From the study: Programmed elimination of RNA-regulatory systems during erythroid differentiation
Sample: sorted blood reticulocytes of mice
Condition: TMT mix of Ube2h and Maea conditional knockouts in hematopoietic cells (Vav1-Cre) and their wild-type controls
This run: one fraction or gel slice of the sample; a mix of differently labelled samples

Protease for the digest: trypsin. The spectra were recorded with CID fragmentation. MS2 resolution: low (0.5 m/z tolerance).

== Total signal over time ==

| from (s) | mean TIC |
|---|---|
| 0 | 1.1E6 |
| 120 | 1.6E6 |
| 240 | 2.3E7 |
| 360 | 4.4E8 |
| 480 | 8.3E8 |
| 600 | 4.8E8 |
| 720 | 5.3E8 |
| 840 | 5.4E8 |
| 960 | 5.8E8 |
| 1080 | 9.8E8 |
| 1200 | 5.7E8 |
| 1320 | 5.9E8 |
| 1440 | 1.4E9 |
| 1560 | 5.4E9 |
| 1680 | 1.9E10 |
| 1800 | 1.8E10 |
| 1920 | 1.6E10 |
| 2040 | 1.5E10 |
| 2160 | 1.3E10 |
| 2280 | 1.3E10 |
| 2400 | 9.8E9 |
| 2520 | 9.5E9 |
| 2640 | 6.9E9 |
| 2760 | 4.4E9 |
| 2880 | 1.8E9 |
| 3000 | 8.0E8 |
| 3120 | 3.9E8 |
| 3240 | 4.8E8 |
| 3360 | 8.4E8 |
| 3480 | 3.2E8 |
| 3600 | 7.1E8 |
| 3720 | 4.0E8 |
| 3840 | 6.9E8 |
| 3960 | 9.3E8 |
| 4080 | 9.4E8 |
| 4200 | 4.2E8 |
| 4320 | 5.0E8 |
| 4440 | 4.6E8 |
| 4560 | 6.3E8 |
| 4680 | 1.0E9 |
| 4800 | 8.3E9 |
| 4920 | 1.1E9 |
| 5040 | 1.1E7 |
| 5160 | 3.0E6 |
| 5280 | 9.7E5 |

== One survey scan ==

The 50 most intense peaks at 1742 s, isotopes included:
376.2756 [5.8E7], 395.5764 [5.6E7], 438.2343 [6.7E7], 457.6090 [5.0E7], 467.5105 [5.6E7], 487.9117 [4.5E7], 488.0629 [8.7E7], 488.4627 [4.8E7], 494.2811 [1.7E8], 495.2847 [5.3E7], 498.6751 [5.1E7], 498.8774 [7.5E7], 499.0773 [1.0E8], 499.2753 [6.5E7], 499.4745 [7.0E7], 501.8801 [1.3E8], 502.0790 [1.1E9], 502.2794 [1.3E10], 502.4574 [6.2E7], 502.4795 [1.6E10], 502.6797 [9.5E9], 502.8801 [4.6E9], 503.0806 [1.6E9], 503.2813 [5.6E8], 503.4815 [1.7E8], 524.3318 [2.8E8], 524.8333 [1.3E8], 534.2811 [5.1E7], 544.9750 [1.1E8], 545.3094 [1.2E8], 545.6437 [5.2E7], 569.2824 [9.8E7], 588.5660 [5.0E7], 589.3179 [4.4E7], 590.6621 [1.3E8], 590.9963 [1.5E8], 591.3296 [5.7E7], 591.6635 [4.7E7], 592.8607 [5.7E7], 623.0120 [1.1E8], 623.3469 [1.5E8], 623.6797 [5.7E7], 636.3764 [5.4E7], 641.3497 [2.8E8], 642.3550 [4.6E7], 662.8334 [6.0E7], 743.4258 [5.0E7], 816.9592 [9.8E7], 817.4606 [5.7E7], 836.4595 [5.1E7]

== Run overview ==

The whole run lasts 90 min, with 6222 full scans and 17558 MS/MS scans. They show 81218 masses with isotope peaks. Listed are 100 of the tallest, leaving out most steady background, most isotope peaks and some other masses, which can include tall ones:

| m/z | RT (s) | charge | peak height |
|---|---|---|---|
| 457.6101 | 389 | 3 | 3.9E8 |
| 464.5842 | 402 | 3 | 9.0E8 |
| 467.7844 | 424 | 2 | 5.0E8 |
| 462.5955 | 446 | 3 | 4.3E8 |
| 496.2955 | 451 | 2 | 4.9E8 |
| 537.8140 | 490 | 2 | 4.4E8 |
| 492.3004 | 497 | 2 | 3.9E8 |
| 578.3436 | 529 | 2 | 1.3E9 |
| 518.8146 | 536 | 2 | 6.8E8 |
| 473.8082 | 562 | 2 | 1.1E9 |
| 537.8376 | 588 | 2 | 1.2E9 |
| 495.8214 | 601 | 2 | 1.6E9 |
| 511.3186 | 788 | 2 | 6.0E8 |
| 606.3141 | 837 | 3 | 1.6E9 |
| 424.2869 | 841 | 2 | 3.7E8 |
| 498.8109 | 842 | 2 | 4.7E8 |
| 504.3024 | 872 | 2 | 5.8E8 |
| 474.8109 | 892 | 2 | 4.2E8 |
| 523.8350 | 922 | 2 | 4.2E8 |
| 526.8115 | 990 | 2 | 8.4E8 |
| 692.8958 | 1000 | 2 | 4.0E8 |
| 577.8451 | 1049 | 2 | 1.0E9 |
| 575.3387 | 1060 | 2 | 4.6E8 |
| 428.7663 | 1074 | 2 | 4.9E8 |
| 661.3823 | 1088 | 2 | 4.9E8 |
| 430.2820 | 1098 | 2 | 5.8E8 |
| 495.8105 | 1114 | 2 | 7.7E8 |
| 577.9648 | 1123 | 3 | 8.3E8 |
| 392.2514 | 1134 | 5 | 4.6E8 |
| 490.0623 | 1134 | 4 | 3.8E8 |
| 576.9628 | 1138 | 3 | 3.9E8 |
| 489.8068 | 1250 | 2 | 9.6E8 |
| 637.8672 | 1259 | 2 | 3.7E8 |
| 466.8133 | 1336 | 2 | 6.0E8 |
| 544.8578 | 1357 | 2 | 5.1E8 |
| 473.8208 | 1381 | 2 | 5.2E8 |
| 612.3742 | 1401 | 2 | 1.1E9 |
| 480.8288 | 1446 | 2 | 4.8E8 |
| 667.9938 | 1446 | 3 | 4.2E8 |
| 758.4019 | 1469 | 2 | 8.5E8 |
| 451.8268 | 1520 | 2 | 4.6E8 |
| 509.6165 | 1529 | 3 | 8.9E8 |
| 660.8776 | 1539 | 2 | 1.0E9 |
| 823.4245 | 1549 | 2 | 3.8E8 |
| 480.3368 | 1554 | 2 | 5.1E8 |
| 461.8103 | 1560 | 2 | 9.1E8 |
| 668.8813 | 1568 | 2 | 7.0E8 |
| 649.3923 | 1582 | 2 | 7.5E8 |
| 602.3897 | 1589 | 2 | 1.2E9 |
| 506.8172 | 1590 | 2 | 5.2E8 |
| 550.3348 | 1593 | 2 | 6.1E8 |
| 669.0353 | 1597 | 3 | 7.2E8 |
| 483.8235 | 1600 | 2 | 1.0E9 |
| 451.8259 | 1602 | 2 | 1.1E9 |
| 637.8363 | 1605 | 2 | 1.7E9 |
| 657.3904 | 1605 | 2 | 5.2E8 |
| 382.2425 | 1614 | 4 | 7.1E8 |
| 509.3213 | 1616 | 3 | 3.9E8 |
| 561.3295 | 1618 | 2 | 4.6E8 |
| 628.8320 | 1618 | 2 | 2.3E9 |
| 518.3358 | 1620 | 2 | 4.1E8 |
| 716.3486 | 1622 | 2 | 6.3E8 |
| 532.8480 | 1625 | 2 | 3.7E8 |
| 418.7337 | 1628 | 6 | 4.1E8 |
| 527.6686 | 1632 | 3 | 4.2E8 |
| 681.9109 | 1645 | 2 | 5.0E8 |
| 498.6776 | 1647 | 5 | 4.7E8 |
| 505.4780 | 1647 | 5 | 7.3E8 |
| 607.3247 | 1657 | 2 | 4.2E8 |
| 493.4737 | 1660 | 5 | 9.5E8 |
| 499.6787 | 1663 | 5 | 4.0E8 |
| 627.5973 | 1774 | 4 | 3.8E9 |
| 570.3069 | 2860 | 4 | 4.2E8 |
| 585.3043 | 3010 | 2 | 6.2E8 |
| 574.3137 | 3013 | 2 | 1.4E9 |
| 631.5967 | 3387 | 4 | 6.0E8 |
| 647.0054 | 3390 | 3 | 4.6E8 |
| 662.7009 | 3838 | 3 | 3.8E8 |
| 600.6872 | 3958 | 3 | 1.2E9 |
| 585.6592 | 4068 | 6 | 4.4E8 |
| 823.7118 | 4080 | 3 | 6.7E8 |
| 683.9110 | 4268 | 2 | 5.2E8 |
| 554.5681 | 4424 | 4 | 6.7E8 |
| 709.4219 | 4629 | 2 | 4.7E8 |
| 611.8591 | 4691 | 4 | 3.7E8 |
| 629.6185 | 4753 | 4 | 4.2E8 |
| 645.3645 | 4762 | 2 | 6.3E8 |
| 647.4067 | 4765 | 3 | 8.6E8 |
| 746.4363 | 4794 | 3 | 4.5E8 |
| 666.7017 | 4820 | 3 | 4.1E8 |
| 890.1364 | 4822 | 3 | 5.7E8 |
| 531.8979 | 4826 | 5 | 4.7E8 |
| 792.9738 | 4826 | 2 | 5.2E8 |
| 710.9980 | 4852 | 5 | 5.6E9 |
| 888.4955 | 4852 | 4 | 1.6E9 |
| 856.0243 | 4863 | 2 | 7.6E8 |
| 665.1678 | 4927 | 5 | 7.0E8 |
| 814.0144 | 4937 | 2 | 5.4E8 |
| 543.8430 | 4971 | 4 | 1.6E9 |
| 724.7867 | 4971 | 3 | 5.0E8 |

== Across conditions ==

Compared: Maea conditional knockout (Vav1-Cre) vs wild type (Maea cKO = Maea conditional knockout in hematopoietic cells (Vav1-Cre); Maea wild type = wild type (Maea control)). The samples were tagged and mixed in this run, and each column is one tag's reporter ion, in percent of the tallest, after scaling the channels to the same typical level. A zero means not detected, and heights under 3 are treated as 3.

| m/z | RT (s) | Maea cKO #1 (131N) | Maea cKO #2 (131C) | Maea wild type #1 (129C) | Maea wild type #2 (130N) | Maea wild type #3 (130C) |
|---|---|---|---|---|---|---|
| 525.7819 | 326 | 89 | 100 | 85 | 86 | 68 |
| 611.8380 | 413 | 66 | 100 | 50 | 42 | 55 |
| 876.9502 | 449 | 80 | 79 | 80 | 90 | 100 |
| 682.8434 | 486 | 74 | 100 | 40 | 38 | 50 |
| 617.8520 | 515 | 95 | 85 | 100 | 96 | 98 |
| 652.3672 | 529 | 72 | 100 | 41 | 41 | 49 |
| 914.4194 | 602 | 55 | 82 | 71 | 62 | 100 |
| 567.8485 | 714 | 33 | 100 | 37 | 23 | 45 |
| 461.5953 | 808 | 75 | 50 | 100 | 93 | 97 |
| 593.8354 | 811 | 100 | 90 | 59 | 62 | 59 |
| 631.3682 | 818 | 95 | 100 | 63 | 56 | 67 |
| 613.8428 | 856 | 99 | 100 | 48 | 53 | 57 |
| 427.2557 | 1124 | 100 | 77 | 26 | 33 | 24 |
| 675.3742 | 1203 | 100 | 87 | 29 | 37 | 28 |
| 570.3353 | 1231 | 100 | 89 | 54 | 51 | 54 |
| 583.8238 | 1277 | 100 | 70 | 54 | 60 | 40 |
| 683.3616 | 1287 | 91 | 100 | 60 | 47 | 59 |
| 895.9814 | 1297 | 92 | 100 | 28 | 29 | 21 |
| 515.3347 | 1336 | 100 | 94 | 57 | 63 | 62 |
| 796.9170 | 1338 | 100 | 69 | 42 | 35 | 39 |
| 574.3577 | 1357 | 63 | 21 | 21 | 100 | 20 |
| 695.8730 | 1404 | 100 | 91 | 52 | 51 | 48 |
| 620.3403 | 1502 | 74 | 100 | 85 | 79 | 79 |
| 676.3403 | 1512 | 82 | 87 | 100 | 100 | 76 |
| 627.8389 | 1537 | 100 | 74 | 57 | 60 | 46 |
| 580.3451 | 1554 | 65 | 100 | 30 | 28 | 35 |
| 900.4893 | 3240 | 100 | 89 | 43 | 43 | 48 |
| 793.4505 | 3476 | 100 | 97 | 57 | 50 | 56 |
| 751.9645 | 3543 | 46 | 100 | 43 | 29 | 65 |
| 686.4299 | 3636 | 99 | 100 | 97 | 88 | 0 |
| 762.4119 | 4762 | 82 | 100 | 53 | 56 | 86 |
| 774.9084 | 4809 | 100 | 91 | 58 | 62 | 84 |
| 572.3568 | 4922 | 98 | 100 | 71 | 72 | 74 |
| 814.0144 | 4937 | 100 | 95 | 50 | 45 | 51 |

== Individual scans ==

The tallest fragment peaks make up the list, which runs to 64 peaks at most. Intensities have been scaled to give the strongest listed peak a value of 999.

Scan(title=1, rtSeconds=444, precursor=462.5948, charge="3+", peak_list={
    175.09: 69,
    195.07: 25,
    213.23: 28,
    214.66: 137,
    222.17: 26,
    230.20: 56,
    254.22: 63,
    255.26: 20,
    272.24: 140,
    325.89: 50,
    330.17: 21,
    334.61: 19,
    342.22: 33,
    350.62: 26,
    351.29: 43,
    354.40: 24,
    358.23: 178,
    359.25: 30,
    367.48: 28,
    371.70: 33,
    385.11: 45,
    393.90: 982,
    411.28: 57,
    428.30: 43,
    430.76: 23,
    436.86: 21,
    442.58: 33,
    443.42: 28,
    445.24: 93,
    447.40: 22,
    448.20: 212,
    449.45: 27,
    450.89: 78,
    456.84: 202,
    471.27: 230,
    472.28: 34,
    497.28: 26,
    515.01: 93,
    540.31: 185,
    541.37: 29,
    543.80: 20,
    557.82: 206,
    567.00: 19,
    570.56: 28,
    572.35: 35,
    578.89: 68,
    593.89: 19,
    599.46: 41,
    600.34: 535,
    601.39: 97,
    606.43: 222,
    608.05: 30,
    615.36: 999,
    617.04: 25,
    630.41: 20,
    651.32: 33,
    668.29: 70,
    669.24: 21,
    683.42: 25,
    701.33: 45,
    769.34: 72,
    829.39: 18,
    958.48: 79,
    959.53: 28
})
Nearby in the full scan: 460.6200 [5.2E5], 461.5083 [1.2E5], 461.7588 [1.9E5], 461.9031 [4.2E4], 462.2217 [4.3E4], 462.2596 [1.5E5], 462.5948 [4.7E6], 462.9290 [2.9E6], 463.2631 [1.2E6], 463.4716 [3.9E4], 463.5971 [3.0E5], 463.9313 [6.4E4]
Identified fragments:
mz,ion
175.09,y1
272.24,y2
428.30,y3
214.66,y3++
393.90,y6++
515.01,y8++
358.23,b1
471.27,b2
600.34,b3
701.33,b4
351.29,b4++
829.39,b5
958.48,b6
557.82,b7++
606.43,b8++
540.31,y4-NH3
683.42,b4-H2O
330.17,a1
572.35,a3
456.84,prec-H2O+++
359.25,b1 iso1
472.28,b2 iso1
541.37,y4-NH3 iso1
601.39,b3 iso1
959.53,b6 iso1
Match: [+229.1629]-QIETQERPR - high, 99%

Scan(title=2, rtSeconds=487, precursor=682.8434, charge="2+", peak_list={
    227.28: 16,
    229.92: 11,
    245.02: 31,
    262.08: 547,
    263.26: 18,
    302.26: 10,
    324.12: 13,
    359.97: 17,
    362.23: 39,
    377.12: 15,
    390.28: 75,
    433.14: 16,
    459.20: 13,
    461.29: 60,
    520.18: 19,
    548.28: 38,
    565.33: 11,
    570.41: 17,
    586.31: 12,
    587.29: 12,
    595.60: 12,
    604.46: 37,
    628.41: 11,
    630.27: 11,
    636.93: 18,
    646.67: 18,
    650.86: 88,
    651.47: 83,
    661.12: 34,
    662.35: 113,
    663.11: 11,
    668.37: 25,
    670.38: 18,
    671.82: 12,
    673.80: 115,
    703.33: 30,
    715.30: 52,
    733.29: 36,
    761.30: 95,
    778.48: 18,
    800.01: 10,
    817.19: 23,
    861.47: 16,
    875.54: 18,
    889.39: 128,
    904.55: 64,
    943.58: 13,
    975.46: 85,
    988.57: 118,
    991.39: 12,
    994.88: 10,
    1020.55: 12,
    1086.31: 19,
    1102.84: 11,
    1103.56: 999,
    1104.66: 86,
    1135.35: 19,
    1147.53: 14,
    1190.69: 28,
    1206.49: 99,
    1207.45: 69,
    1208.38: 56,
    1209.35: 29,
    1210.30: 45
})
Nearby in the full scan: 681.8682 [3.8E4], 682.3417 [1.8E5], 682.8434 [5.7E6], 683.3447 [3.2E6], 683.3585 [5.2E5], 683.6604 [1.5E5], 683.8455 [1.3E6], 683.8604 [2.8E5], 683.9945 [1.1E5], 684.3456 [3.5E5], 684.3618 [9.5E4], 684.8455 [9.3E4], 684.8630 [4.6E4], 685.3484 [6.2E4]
Identified fragments:
mz,ion
262.08,y2
604.46,y5
703.33,y6
904.55,y8
975.46,y9
390.28,b1
461.29,b2
548.28,b3
662.35,b4
761.30,b5
889.39,b6
988.57,b7
1103.56,b8
1190.69,b9
245.02,y2-NH3
362.23,a1
733.29,a5
673.80,prec-H2O++
1104.66,b8 iso1
Match: [+229.1629]-C[+57.0215]ASNVQVDSR - high, 99%

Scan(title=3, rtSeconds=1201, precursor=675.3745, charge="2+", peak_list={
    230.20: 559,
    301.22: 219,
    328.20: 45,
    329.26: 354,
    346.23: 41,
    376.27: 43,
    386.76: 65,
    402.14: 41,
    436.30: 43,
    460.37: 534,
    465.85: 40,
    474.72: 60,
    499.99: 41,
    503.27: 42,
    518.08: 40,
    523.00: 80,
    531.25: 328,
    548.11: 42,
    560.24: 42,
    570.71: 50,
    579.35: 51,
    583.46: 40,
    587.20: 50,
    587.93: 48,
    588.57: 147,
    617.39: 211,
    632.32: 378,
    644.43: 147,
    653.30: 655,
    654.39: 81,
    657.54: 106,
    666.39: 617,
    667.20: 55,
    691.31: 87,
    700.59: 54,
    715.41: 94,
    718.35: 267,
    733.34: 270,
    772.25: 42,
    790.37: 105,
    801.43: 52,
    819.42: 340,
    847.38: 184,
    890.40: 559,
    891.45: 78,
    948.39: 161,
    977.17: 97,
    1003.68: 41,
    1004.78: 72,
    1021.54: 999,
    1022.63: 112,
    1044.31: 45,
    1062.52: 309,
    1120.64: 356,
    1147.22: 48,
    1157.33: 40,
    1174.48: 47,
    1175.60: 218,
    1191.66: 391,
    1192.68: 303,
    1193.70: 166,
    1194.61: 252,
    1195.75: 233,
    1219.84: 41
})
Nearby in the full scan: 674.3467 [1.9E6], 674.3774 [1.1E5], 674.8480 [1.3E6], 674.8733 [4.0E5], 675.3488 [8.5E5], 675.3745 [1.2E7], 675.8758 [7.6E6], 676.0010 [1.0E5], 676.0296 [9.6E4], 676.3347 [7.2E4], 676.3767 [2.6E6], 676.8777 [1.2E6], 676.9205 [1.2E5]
Identified fragments:
mz,ion
402.14,y3
560.24,y5
617.39,y6
718.35,y7
819.42,y8
890.40,y9
1021.54,y10
329.26,b1
460.37,b2
531.25,b3
632.32,b4
733.34,b5
790.37,b6
847.38,b7
948.39,b8
1062.52,b9
1175.60,b10
801.43,y8-H2O
715.41,b5-H2O
301.22,a1
666.39,prec-H2O++
891.45,y9 iso1
1022.63,y10 iso1
Match: [+229.1629]-VMATTGGTNLR - high, 99%

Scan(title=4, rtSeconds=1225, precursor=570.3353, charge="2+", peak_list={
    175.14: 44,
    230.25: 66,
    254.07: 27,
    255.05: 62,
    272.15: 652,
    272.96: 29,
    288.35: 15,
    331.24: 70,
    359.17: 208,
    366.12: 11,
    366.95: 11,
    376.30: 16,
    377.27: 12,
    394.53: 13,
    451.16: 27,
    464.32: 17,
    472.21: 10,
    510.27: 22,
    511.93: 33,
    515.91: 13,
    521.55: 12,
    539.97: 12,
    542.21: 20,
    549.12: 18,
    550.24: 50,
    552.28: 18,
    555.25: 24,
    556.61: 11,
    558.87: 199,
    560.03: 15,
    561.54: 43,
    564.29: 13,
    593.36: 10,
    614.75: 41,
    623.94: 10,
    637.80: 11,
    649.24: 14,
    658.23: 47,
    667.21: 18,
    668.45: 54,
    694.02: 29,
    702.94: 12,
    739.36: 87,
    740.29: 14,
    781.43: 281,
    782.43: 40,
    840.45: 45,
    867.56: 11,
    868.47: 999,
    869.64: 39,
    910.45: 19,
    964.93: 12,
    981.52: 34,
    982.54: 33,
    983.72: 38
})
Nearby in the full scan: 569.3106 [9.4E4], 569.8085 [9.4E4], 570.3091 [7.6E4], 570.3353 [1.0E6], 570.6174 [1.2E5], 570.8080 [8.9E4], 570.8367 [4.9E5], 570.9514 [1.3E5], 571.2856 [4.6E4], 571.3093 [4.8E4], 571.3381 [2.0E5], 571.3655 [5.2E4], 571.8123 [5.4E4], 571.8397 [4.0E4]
Identified fragments:
mz,ion
175.14,y1
272.15,y2
781.43,y7
359.17,b1
555.25,b3
668.45,b4
739.36,b5
868.47,b6
254.07,y2-H2O
255.05,y2-NH3
331.24,a1
840.45,a6
561.54,prec-H2O++
740.29,b5 iso1
782.43,y7 iso1
869.64,b6 iso1
Match: [+229.1629]-EPVLAEPR - fairly high, 95%

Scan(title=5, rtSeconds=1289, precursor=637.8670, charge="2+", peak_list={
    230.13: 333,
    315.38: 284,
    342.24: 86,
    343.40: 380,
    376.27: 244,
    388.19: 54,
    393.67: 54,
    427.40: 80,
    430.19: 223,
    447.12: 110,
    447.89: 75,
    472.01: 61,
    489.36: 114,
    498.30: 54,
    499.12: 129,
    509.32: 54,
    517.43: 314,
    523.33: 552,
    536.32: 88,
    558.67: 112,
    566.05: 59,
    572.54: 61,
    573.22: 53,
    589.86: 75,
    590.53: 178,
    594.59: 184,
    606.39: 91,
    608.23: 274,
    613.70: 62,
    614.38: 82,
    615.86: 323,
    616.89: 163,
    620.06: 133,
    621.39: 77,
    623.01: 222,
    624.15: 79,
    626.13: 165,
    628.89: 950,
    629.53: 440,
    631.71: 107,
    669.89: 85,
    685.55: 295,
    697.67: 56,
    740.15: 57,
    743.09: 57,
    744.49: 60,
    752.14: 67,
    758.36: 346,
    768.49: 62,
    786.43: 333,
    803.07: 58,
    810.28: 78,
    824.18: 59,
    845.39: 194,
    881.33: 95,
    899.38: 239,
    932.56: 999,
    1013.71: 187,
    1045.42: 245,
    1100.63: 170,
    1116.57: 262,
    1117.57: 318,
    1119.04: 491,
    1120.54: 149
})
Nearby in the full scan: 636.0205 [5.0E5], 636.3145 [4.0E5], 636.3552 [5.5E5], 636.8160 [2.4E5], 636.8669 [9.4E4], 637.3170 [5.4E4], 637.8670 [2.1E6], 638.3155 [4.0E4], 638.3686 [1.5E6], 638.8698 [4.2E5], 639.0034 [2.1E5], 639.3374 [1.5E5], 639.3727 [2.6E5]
Identified fragments:
mz,ion
376.27,y3
590.53,y5
758.36,y7
845.39,y8
932.56,y9
343.40,b1
430.19,b2
517.43,b3
614.38,b4
685.55,b5
786.43,b6
1013.71,b8
1100.63,b9
572.54,y5-H2O
573.22,y5-NH3
768.49,b6-H2O
315.38,a1
489.36,y4 or a3
628.89,prec-H2O++
Match: [+229.1629]-LSSPATLNSR - high, 99%

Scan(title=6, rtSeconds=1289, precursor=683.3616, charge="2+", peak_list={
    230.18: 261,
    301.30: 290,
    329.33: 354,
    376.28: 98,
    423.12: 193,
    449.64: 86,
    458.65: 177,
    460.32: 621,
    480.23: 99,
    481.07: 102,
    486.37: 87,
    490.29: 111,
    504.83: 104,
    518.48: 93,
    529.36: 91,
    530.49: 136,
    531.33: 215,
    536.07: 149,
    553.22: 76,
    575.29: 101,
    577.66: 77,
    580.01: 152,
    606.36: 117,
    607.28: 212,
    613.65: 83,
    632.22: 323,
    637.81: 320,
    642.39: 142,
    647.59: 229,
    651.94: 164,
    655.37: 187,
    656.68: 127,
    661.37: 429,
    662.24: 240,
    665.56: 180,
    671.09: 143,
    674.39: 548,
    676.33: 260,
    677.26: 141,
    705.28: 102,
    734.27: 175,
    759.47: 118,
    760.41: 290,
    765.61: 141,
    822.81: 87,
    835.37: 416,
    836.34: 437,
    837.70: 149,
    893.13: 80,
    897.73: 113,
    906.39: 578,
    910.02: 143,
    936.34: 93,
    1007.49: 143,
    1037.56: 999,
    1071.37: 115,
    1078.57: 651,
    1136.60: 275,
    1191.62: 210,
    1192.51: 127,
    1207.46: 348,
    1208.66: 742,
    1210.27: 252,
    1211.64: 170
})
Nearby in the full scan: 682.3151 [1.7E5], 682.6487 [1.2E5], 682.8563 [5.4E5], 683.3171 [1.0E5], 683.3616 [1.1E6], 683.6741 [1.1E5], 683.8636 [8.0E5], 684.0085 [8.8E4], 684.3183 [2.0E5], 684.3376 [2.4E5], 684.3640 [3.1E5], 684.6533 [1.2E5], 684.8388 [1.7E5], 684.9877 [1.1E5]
Identified fragments:
mz,ion
647.59,y6
734.27,y7
835.37,y8
906.39,y9
1037.56,y10
329.33,b1
460.32,b2
531.33,b3
632.22,b4
936.34,b7
1007.49,b8
1078.57,b9
1191.62,b10
301.30,a1
674.39,prec-H2O++
1192.51,b10 iso1
Match: [+229.1629]-VMATSGC[+57.0215]AAIR - high, 99%

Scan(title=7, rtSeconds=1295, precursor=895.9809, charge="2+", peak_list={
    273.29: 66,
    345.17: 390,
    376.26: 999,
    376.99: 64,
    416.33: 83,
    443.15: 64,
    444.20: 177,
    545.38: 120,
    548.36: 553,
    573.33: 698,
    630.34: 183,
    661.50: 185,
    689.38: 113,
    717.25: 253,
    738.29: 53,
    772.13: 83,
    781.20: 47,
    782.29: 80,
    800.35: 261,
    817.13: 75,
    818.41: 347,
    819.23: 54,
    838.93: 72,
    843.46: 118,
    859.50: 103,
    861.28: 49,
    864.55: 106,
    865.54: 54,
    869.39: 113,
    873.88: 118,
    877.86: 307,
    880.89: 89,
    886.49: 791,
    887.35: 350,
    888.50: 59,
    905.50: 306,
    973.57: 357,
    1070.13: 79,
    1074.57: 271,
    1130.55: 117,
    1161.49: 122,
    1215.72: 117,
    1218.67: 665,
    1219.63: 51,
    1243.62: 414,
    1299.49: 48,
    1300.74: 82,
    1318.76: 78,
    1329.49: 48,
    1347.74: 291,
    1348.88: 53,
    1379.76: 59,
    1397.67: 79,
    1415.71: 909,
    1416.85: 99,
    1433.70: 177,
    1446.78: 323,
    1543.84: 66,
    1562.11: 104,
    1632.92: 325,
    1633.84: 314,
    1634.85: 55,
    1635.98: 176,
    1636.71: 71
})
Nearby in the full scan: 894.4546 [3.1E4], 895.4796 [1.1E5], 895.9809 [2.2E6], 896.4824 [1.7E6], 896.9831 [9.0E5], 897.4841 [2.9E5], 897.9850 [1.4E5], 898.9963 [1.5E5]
Identified fragments:
mz,ion
376.26,y1
548.36,y3
661.50,y4
886.49,y6
973.57,y7
1074.57,y8
1161.49,y9
1218.67,y10
1347.74,y11
1446.78,y12
345.17,b1
444.20,b2
573.33,b3
630.34,b4
717.25,b5
818.41,b6
905.50,b7
1130.55,b9
1243.62,b10
1300.74,b11
1415.71,b12
800.35,b6-H2O
1397.67,b12-H2O
416.33,a2
545.38,a3
689.38,a5
819.23,b6 iso1
1219.63,y10 iso1
1348.88,y11 iso1
1416.85,b12 iso1
Match: [+229.1629]-DVEGSTSPQIGDK[+229.1629] - high, 99%

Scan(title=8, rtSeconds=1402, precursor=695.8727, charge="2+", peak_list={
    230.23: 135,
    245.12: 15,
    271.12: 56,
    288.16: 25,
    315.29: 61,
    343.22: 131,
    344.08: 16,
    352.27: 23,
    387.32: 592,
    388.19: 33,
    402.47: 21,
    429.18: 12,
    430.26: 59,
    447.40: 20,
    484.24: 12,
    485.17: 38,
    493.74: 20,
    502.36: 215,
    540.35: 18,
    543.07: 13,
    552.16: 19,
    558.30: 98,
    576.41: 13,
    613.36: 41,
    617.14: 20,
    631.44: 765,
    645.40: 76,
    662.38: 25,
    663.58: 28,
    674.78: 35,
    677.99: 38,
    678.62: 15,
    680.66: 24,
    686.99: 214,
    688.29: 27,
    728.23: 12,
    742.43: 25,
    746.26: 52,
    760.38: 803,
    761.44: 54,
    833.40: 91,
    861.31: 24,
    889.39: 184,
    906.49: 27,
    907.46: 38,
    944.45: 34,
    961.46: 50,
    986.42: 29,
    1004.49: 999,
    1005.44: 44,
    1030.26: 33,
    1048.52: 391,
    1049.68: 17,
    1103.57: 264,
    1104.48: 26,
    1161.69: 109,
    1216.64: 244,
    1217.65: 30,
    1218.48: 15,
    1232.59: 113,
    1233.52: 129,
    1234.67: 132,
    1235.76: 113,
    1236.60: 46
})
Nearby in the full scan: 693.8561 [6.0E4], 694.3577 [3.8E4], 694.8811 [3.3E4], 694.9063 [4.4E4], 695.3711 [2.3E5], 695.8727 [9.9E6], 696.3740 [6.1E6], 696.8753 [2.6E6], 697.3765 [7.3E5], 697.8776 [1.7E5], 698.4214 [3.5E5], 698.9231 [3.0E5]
Identified fragments:
mz,ion
288.16,y2
387.32,y3
502.36,y4
631.44,y5
746.26,y6
833.40,y7
961.46,y8
1048.52,y9
343.22,b1
430.26,b2
558.30,b3
645.40,b4
760.38,b5
889.39,b6
1004.49,b7
1103.57,b8
1216.64,b9
271.12,y2-NH3
613.36,y5-H2O
944.45,y8-NH3
540.35,b3-H2O
742.43,b5-H2O
986.42,b7-H2O
315.29,a1
686.99,prec-H2O++
388.19,y3 iso1
761.44,b5 iso1
1005.44,b7 iso1
1049.68,y9 iso1
1104.48,b8 iso1
1217.65,b9 iso1
Match: [+229.1629]-LSQSDEDVIR - high, 99%

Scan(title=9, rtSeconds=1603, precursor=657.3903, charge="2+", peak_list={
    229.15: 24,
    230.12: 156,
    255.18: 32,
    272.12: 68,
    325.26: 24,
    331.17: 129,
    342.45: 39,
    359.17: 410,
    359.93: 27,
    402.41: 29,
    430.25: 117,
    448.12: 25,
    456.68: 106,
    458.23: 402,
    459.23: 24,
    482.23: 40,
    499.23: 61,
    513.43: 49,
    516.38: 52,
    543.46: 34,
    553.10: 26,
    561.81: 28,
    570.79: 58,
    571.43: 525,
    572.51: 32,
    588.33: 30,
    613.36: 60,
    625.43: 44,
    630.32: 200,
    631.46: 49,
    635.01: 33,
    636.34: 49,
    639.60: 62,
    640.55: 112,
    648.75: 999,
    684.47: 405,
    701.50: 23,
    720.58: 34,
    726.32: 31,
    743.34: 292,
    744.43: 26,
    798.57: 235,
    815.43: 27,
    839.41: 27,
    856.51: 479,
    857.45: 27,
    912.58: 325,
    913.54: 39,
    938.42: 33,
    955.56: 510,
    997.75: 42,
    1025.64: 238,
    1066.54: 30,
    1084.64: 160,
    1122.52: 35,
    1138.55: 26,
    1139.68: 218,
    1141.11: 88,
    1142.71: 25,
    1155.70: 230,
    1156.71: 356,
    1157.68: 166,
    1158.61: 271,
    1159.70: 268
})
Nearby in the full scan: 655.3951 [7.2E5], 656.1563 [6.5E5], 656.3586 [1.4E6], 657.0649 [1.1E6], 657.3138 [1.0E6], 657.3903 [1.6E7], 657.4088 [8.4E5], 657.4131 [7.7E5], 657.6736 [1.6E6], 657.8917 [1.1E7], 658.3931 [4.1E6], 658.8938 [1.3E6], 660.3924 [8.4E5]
Identified fragments:
mz,ion
402.41,y3
516.38,y4
630.32,y5
743.34,y6
856.51,y7
955.56,y8
359.17,b1
458.23,b2
571.43,b3
684.47,b4
798.57,b5
912.58,b6
1025.64,b7
1139.68,b8
272.12,y2-NH3
499.23,y4-NH3
613.36,y5-NH3
726.32,y6-NH3
839.41,y7-NH3
331.17,a1
430.25,a2
543.46,a3
648.75,prec-H2O++
459.23,b2 iso1
572.51,b3 iso1
631.46,y5 iso1
744.43,y6 iso1
857.45,y7 iso1
913.54,b6 iso1
Match: [+229.1629]-EVLINNINR - high, 99%

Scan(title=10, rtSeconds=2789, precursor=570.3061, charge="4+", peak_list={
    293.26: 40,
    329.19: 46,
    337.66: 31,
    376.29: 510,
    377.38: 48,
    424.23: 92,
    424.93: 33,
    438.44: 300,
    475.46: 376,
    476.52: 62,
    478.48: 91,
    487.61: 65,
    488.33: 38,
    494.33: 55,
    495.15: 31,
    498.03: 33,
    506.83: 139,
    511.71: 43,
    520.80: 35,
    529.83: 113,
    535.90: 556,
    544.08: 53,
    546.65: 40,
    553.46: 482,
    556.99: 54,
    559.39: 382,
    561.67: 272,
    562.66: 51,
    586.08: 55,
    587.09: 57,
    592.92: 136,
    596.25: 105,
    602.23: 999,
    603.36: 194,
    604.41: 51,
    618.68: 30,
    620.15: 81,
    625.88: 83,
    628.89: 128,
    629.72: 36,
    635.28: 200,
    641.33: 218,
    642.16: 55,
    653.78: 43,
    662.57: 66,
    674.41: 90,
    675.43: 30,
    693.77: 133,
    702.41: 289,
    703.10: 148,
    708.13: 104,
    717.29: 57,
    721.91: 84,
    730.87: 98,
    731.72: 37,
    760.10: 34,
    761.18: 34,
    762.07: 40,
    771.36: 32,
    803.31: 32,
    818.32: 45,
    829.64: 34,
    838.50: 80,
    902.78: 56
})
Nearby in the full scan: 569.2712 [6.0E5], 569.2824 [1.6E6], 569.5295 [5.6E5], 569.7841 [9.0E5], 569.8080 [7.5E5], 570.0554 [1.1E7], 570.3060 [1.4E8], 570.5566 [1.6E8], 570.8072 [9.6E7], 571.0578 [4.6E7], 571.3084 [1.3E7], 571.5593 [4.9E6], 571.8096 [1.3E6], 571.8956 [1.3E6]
Identified fragments:
mz,ion
376.29,y1
475.46,y2
603.36,y3
674.41,y4
478.48,y7++
628.89,y10++
702.41,y11++
494.33,b2
641.33,b3
438.44,b5++
730.87,b10++
506.83,b11+++
535.90,b12+++
838.50,b13++
559.39,b13+++
602.23,b14+++
635.28,b15+++
721.91,b10-H2O++
377.38,y1 iso1
476.52,y2 iso1
604.41,y3 iso1
642.16,b3 iso1
675.43,y4 iso1
Match: [+229.1629]-TYFPHFDVSHGSAQVK[+229.1629] - high, 99%

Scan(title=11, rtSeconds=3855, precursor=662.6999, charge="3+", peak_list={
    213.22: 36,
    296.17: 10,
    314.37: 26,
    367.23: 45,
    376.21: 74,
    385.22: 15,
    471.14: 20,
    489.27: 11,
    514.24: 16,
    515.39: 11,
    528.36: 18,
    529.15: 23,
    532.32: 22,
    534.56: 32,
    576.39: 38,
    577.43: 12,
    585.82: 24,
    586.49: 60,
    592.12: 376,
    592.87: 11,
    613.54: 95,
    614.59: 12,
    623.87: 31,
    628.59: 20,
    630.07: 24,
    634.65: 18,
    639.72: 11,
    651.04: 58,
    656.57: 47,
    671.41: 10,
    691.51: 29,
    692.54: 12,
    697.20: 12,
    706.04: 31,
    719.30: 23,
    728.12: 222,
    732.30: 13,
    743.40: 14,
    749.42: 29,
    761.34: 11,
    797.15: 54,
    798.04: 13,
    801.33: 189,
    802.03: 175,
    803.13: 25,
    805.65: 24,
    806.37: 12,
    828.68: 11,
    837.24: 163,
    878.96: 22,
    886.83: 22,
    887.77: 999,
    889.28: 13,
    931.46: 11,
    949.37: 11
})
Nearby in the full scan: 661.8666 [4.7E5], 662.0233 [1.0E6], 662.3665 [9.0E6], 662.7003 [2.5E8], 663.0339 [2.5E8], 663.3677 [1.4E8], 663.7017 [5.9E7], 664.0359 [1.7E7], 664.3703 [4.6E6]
Identified fragments:
mz,ion
376.21,y1
691.51,y4
613.54,y9++
728.12,y11++
837.24,y13++
887.77,y14++
213.22,b2
314.37,b3
532.32,b5
592.12,b11++
706.04,b13++
749.42,b14++
367.23,b4-H2O
801.33,y12++ or b8-NH3
692.54,y4 iso1
Match: VITAFNDGLNHLDSLK[+229.1629] - high, 99%

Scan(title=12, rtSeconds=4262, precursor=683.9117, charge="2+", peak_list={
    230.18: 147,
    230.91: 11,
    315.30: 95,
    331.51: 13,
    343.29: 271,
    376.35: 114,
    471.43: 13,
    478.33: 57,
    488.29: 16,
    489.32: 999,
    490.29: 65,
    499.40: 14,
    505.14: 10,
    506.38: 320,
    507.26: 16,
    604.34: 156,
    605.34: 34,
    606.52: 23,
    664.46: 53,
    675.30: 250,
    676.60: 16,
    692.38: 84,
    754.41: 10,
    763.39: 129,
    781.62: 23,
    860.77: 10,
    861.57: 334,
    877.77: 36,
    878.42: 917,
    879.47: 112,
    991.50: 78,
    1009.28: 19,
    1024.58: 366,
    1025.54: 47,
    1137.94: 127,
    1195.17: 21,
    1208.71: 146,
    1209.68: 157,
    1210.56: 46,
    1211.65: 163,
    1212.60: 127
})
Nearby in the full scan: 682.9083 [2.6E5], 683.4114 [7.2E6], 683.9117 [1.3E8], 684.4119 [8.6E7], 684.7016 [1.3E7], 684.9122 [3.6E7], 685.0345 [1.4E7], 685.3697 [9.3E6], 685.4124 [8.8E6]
Identified fragments:
mz,ion
376.35,y1
489.32,y2
604.34,y3
861.57,y5
1024.58,y6
343.29,b1
506.38,b2
692.38,b3
763.39,b4
878.42,b5
991.50,b6
488.29,b2-H2O
315.30,a1
478.33,a2
664.46,a3
490.29,y2 iso1
507.26,b2 iso1
605.34,y3 iso1
879.47,b5 iso1
1025.54,y6 iso1
Match: [+229.1629]-LYWADLK[+229.1629] - high, 99%

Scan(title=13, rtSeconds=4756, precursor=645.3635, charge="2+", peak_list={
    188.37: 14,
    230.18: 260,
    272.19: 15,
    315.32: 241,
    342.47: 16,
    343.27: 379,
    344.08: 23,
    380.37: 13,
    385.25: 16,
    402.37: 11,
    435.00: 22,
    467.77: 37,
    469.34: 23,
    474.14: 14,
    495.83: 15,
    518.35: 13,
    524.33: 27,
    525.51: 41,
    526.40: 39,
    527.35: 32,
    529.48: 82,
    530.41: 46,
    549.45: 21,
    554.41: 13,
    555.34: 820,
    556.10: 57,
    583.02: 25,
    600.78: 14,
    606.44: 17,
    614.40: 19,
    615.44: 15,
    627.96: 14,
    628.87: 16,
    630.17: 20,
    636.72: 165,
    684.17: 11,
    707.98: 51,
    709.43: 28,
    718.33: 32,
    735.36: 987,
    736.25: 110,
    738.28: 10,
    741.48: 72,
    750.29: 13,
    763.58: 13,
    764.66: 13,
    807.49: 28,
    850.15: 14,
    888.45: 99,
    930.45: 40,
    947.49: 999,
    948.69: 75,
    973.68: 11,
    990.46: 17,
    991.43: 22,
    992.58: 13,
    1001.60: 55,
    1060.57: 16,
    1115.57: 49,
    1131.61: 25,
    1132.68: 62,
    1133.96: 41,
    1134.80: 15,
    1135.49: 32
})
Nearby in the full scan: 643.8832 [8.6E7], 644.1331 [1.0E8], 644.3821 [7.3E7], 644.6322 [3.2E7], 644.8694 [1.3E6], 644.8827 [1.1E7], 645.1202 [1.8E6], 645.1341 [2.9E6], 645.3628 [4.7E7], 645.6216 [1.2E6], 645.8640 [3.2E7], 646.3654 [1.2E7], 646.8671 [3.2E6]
Identified fragments:
mz,ion
549.45,y4
735.36,y5
947.49,y7
343.27,b1
555.34,b3
741.48,b4
888.45,b5
1001.60,b6
1115.57,b7
718.33,y5-NH3
930.45,y7-NH3
315.32,a1
736.25,y5 iso1
948.69,y7 iso1
Match: [+229.1629]-IPDWFLNR - high, 99%

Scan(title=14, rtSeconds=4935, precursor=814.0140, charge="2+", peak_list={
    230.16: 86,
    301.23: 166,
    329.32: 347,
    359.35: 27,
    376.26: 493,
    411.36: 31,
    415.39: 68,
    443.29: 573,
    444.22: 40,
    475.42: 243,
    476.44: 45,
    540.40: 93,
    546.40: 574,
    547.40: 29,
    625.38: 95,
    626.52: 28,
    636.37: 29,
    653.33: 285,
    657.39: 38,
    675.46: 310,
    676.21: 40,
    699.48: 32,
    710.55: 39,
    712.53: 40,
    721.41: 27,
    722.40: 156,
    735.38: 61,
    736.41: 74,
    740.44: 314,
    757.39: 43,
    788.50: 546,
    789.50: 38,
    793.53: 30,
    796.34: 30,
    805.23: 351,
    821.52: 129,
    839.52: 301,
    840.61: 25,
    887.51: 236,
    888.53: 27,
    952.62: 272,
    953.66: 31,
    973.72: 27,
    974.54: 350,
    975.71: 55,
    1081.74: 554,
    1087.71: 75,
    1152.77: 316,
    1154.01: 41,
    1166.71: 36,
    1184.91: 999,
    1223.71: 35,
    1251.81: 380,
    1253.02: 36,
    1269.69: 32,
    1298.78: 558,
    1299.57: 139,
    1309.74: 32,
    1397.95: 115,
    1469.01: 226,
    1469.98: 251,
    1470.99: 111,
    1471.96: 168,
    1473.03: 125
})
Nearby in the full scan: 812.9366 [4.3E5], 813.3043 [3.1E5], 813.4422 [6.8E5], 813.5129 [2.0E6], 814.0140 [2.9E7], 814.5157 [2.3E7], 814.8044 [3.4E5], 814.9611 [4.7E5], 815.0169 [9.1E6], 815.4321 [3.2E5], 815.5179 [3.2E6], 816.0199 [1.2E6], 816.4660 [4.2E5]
Identified fragments:
mz,ion
376.26,y1
475.42,y2
546.40,y3
675.46,y4
788.50,y5
887.51,y6
974.54,y7
1087.71,y8
1184.91,y9
1298.78,y10
329.32,b1
443.29,b2
540.40,b3
653.33,b4
740.44,b5
839.52,b6
952.62,b7
1081.74,b8
1152.77,b9
1251.81,b10
359.35,y1-NH3
657.39,y4-H2O
1166.71,y9-H2O
636.37,b4-NH3
722.40,b5-H2O
821.52,b6-H2O
301.23,a1
415.39,a2
625.38,a4
712.53,a5
1223.71,a10
805.23,prec-H2O++
444.22,b2 iso1
476.44,y2 iso1
547.40,y3 iso1
789.50,y5 iso1
840.61,b6 iso1
888.53,y6 iso1
953.66,b7 iso1
975.71,y7 iso1
Match: [+229.1629]-VNPLSVLEAVK[+229.1629] - high, 99%

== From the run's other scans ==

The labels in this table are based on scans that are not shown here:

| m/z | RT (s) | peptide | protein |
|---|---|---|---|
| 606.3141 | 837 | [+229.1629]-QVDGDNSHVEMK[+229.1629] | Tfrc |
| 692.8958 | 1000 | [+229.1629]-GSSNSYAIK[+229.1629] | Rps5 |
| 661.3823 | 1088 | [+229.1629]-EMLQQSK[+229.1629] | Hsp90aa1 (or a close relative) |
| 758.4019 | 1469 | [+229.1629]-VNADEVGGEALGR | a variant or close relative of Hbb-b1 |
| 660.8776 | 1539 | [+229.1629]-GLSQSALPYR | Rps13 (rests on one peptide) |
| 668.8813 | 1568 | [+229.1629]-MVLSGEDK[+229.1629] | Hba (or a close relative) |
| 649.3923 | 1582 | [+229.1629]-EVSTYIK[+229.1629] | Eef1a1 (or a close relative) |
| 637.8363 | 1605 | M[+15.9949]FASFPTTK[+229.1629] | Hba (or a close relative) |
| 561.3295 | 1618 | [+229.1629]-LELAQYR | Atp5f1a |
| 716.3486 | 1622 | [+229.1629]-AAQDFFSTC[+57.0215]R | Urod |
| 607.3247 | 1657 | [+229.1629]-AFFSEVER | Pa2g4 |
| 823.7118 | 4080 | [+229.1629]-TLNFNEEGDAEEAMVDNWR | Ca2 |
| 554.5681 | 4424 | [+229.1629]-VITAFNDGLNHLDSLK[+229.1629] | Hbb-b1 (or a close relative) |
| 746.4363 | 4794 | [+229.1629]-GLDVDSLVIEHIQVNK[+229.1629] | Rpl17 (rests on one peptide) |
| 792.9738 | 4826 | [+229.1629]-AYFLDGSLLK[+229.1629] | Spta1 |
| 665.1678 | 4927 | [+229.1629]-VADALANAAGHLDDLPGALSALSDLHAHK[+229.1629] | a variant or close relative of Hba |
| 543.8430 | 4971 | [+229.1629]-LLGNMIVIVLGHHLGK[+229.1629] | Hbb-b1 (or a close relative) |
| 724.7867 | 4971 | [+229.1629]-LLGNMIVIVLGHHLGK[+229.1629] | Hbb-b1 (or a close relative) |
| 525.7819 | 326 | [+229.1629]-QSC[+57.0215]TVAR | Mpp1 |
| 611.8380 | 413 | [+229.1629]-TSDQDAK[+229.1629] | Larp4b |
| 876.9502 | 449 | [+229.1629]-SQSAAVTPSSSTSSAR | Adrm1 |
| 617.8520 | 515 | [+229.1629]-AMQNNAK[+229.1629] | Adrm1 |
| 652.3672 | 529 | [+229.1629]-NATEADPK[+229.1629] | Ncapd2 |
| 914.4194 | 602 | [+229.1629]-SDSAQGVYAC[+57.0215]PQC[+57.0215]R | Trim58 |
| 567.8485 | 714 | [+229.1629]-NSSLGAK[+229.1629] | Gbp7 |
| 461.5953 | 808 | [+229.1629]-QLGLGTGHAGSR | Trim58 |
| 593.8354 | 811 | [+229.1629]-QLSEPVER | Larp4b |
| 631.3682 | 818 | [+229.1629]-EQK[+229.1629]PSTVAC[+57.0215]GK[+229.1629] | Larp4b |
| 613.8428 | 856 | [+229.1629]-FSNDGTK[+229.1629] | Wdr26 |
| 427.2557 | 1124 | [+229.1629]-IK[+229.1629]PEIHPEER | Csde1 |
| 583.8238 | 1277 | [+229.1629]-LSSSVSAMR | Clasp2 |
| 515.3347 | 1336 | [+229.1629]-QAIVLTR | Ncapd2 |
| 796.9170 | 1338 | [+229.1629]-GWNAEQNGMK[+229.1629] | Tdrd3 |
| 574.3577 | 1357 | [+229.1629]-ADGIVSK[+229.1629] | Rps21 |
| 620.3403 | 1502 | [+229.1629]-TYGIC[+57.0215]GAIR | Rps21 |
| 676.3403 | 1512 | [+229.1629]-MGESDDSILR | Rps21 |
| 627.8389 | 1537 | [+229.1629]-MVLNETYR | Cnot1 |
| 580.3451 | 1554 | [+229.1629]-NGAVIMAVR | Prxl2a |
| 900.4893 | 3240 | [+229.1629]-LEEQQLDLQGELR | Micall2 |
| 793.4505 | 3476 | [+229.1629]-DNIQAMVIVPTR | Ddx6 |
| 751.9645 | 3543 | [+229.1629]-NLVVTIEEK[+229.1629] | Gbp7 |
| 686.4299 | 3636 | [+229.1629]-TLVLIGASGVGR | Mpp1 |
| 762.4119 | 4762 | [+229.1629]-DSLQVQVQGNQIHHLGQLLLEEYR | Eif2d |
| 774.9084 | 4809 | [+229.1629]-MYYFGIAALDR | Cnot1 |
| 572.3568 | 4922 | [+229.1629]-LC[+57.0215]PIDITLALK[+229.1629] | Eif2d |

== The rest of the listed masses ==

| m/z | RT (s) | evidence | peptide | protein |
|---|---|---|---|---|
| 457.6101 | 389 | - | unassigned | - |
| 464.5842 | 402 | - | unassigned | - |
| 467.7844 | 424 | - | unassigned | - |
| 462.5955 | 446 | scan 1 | [+229.1629]-QIETQERPR | Sptb |
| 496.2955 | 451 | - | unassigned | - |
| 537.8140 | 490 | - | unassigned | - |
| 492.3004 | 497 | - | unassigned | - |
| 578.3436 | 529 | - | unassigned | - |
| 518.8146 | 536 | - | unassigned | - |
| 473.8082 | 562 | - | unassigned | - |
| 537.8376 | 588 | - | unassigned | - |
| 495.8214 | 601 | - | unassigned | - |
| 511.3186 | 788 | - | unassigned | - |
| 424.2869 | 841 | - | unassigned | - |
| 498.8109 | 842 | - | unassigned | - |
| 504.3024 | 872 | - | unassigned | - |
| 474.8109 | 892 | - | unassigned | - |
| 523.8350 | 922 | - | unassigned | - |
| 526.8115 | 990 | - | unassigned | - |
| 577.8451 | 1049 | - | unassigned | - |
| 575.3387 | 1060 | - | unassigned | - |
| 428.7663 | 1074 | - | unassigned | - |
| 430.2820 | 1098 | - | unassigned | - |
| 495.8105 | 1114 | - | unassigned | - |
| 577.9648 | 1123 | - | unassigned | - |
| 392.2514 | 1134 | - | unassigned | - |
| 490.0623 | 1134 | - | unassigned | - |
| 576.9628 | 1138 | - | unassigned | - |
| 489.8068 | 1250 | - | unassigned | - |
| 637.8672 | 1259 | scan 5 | [+229.1629]-LSSPATLNSR | Trypsin (P00761) of Sus scrofa, a contaminant |
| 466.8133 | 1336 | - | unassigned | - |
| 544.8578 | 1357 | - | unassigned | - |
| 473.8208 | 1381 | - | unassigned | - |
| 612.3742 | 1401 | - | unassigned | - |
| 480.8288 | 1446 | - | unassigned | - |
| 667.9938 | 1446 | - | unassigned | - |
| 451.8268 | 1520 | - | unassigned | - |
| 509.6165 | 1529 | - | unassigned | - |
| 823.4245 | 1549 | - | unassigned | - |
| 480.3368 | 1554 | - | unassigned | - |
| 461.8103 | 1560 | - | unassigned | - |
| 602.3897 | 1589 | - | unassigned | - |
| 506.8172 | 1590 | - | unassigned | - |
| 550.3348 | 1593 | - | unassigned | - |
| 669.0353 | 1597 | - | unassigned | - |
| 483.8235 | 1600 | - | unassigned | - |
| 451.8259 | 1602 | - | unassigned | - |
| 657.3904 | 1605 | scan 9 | [+229.1629]-EVLINNINR | Eif2s1 |
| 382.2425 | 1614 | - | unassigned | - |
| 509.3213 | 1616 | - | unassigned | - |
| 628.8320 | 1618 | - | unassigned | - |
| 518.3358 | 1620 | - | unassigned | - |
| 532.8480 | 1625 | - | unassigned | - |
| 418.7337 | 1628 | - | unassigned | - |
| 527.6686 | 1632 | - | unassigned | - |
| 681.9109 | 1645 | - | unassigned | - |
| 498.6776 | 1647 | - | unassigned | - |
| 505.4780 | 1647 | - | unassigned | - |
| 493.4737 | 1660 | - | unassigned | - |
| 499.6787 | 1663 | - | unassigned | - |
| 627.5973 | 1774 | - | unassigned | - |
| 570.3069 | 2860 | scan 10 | [+229.1629]-TYFPHFDVSHGSAQVK[+229.1629] | Hba (or a close relative) |
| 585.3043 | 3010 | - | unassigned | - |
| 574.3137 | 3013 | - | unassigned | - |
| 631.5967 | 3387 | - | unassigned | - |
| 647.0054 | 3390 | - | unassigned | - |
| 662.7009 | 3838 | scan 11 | VITAFNDGLNHLDSLK[+229.1629] | Hbb-b1 (or a close relative) |
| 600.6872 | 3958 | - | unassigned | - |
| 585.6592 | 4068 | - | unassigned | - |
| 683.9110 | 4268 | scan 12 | [+229.1629]-LYWADLK[+229.1629] | Tfrc |
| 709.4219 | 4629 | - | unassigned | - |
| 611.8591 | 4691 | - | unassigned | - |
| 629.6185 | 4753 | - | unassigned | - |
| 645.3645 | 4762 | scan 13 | [+229.1629]-IPDWFLNR | Rps18 |
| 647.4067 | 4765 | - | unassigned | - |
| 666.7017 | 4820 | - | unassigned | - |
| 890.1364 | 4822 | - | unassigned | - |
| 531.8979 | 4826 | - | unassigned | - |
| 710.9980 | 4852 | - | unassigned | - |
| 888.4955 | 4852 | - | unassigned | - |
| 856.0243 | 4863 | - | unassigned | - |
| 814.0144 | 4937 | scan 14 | [+229.1629]-VNPLSVLEAVK[+229.1629] | Prxl2a |
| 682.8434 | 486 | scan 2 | [+229.1629]-C[+57.0215]ASNVQVDSR | Tdrd3 |
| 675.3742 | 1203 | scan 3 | [+229.1629]-VMATTGGTNLR | Ddx6 |
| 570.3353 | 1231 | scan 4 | [+229.1629]-EPVLAEPR | Micall2 |
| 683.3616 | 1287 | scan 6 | [+229.1629]-VMATSGC[+57.0215]AAIR | Clasp2 |
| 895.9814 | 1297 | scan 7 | [+229.1629]-DVEGSTSPQIGDK[+229.1629] | Csde1 |
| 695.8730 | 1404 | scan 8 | [+229.1629]-LSQSDEDVIR | Wdr26 |

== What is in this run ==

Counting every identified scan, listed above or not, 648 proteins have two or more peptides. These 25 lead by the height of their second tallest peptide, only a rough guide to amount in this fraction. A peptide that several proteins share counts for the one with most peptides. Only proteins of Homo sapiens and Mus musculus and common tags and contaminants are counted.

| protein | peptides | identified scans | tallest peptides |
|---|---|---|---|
| Hemoglobin subunit alpha (Hba, P01942) | 28 | 87 | 1.7E9 7.0E8 7.0E8 |
| Hemoglobin subunit beta-1 (Hbb-b1, P02088) | 25 | 81 | 8.5E8 6.7E8 5.0E8 |
| Transferrin receptor protein 1 (Tfrc, Q62351) | 8 | 13 | 1.6E9 5.2E8 8.0E7 |
| Eukaryotic translation initiation factor 2 subunit 1 (Eif2s1, Q6ZWX6) | 3 | 4 | 5.2E8 3.6E8 3.4E5 |
| Tubulin beta-4B chain (Tubb4b, P68372) (or a close relative) | 7 | 8 | 6.3E8 3.4E8 3.8E7 |
| Purine nucleoside phosphorylase (Pnp, P23492) | 4 | 6 | 3.2E8 3.2E8 5.0E6 |
| Carbonic anhydrase 2 (Ca2, P00920) | 16 | 33 | 6.7E8 2.3E8 9.1E7 |
| Stress-induced-phosphoprotein 1 (Stip1, Q60864) | 5 | 9 | 3.0E8 2.3E8 9.7E7 |
| Oxygen-dependent coproporphyrinogen-III oxidase, mitochondrial (Cpox, P36552) | 9 | 16 | 2.4E8 2.1E8 5.7E7 |
| (E3-independent) E2 ubiquitin-conjugating enzyme UBE2O (Ube2o, Q6ZPJ3) | 11 | 16 | 2.5E8 1.8E8 1.0E8 |
| Spectrin beta chain, erythrocytic (Sptb, P15508) | 15 | 18 | 4.3E8 1.7E8 6.9E7 |
| Keratin, type I cytoskeletal 10 (KRT10, P13645, Homo sapiens), a common contaminant | 10 | 10 | 1.9E8 1.5E8 2.1E7 |
| Small ribosomal subunit protein eS21 (Rps21, Q9CQR2) | 5 | 7 | 2.6E8 1.5E8 1.1E8 |
| Spectrin alpha chain, erythrocytic 1 (Spta1, P08032) | 27 | 34 | 5.2E8 1.2E8 8.0E7 |
| Heat shock cognate 71 kDa protein (Hspa8, P63017) | 9 | 10 | 2.1E8 1.2E8 1.6E7 |
| T-complex protein 1 subunit epsilon (Cct5, P80316) | 7 | 10 | 2.5E8 1.2E8 1.2E8 |
| Eukaryotic translation initiation factor 3 subunit A (Eif3a, P23116) | 8 | 9 | 1.8E8 1.2E8 6.6E7 |
| T-complex protein 1 subunit beta (Cct2, P80314) | 4 | 4 | 2.4E8 1.2E8 1.1E7 |
| Small ribosomal subunit protein uS7 (Rps5, P97461) | 2 | 2 | 4.0E8 1.2E8 |
| Elongation factor 1-alpha 1 (Eef1a1, P10126) (or a close relative) | 3 | 5 | 7.5E8 1.1E8 2.5E6 |
| Ankyrin-1 (Ank1, Q02357) | 12 | 14 | 2.9E8 1.0E8 7.6E7 |
| Catalase (Cat, P24270) | 8 | 10 | 2.9E8 1.0E8 5.1E7 |
| Proliferation-associated protein 2G4 (Pa2g4, P50580) | 4 | 7 | 4.2E8 9.8E7 4.3E6 |
| Fructose-bisphosphate aldolase A (Aldoa, P05064) | 3 | 4 | 1.1E8 9.1E7 3.7E7 |
| Cofilin-1 (Cfl1, P18760) | 4 | 4 | 2.1E8 8.8E7 3.3E5 |

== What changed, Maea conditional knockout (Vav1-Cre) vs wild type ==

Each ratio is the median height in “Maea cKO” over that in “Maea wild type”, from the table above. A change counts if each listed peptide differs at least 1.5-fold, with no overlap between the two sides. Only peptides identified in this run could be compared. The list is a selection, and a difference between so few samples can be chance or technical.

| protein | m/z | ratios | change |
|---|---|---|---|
| Cold shock domain-containing protein E1 (Csde1, Q91W50) | 895.9814, 427.2557 | 3.4, 3.4 | up in Maea cKO |
| Probable ATP-dependent RNA helicase DDX6 (Ddx6, P54823) | 675.3742, 793.4505 | 3.2, 1.8 | up in Maea cKO |
| Peroxiredoxin-like 2A (Prxl2a, Q9CYH2) | 814.0144, 580.3451 | 1.9, 2.8 | up in Maea cKO |
| Tudor domain-containing protein 3 (Tdrd3, Q91W18) | 682.8434, 796.9170 | 2.2, 2.2 | up in Maea cKO |
| MICAL-like protein 2 (Micall2, Q3TN34) | 570.3353, 900.4893 | 1.8, 2.2 | up in Maea cKO |
| WD repeat-containing protein 26 (Wdr26, Q8C6G8) | 695.8730, 613.8428 | 1.9, 1.9 | up in Maea cKO |
| Condensin complex subunit 1 (Ncapd2, Q8K2Z4) | 652.3672, 515.3347 | 2.1, 1.6 | up in Maea cKO |
| Guanylate-binding protein 7 (Gbp7, Q91Z40) | 567.8485, 751.9645 | 1.8, 1.7 | no clear difference |
| La-related protein 4B (Larp4b, Q6A0A2) | 593.8354, 631.3682, 611.8380 | 1.6, 1.55, 1.7 | up in Maea cKO |
| CLIP-associating protein 2 (Clasp2, Q8BRT1) | 683.3616, 583.8238 | 1.6, 1.6 | up in Maea cKO |
| CCR4-NOT transcription complex subunit 1 (Cnot1, Q6ZQ08) | 774.9084, 627.8389 | 1.54, 1.53 | up in Maea cKO |
| Eukaryotic translation initiation factor 2D (Eif2d, Q61211) | 762.4119, 572.3568 | 1.6, 1.4 | no clear difference |
| 55 kDa erythrocyte membrane protein (Mpp1, P70290) | 525.7819, 686.4299 | 1.1, 1.1 | no clear difference |
| Small ribosomal subunit protein eS21 (Rps21, Q9CQR2) | 620.3403, 676.3403, 574.3577 | 1.1, 0.84, 2 | no clear difference |
| Proteasomal ubiquitin receptor ADRM1 (Adrm1, Q9JKV1) | 617.8520, 876.9502 | 0.92, 0.88 | no clear difference |
| E3 ubiquitin-protein ligase TRIM58 (Trim58, Q5NCC9) | 461.5953, 914.4194 | 0.64, 0.96 | no clear difference |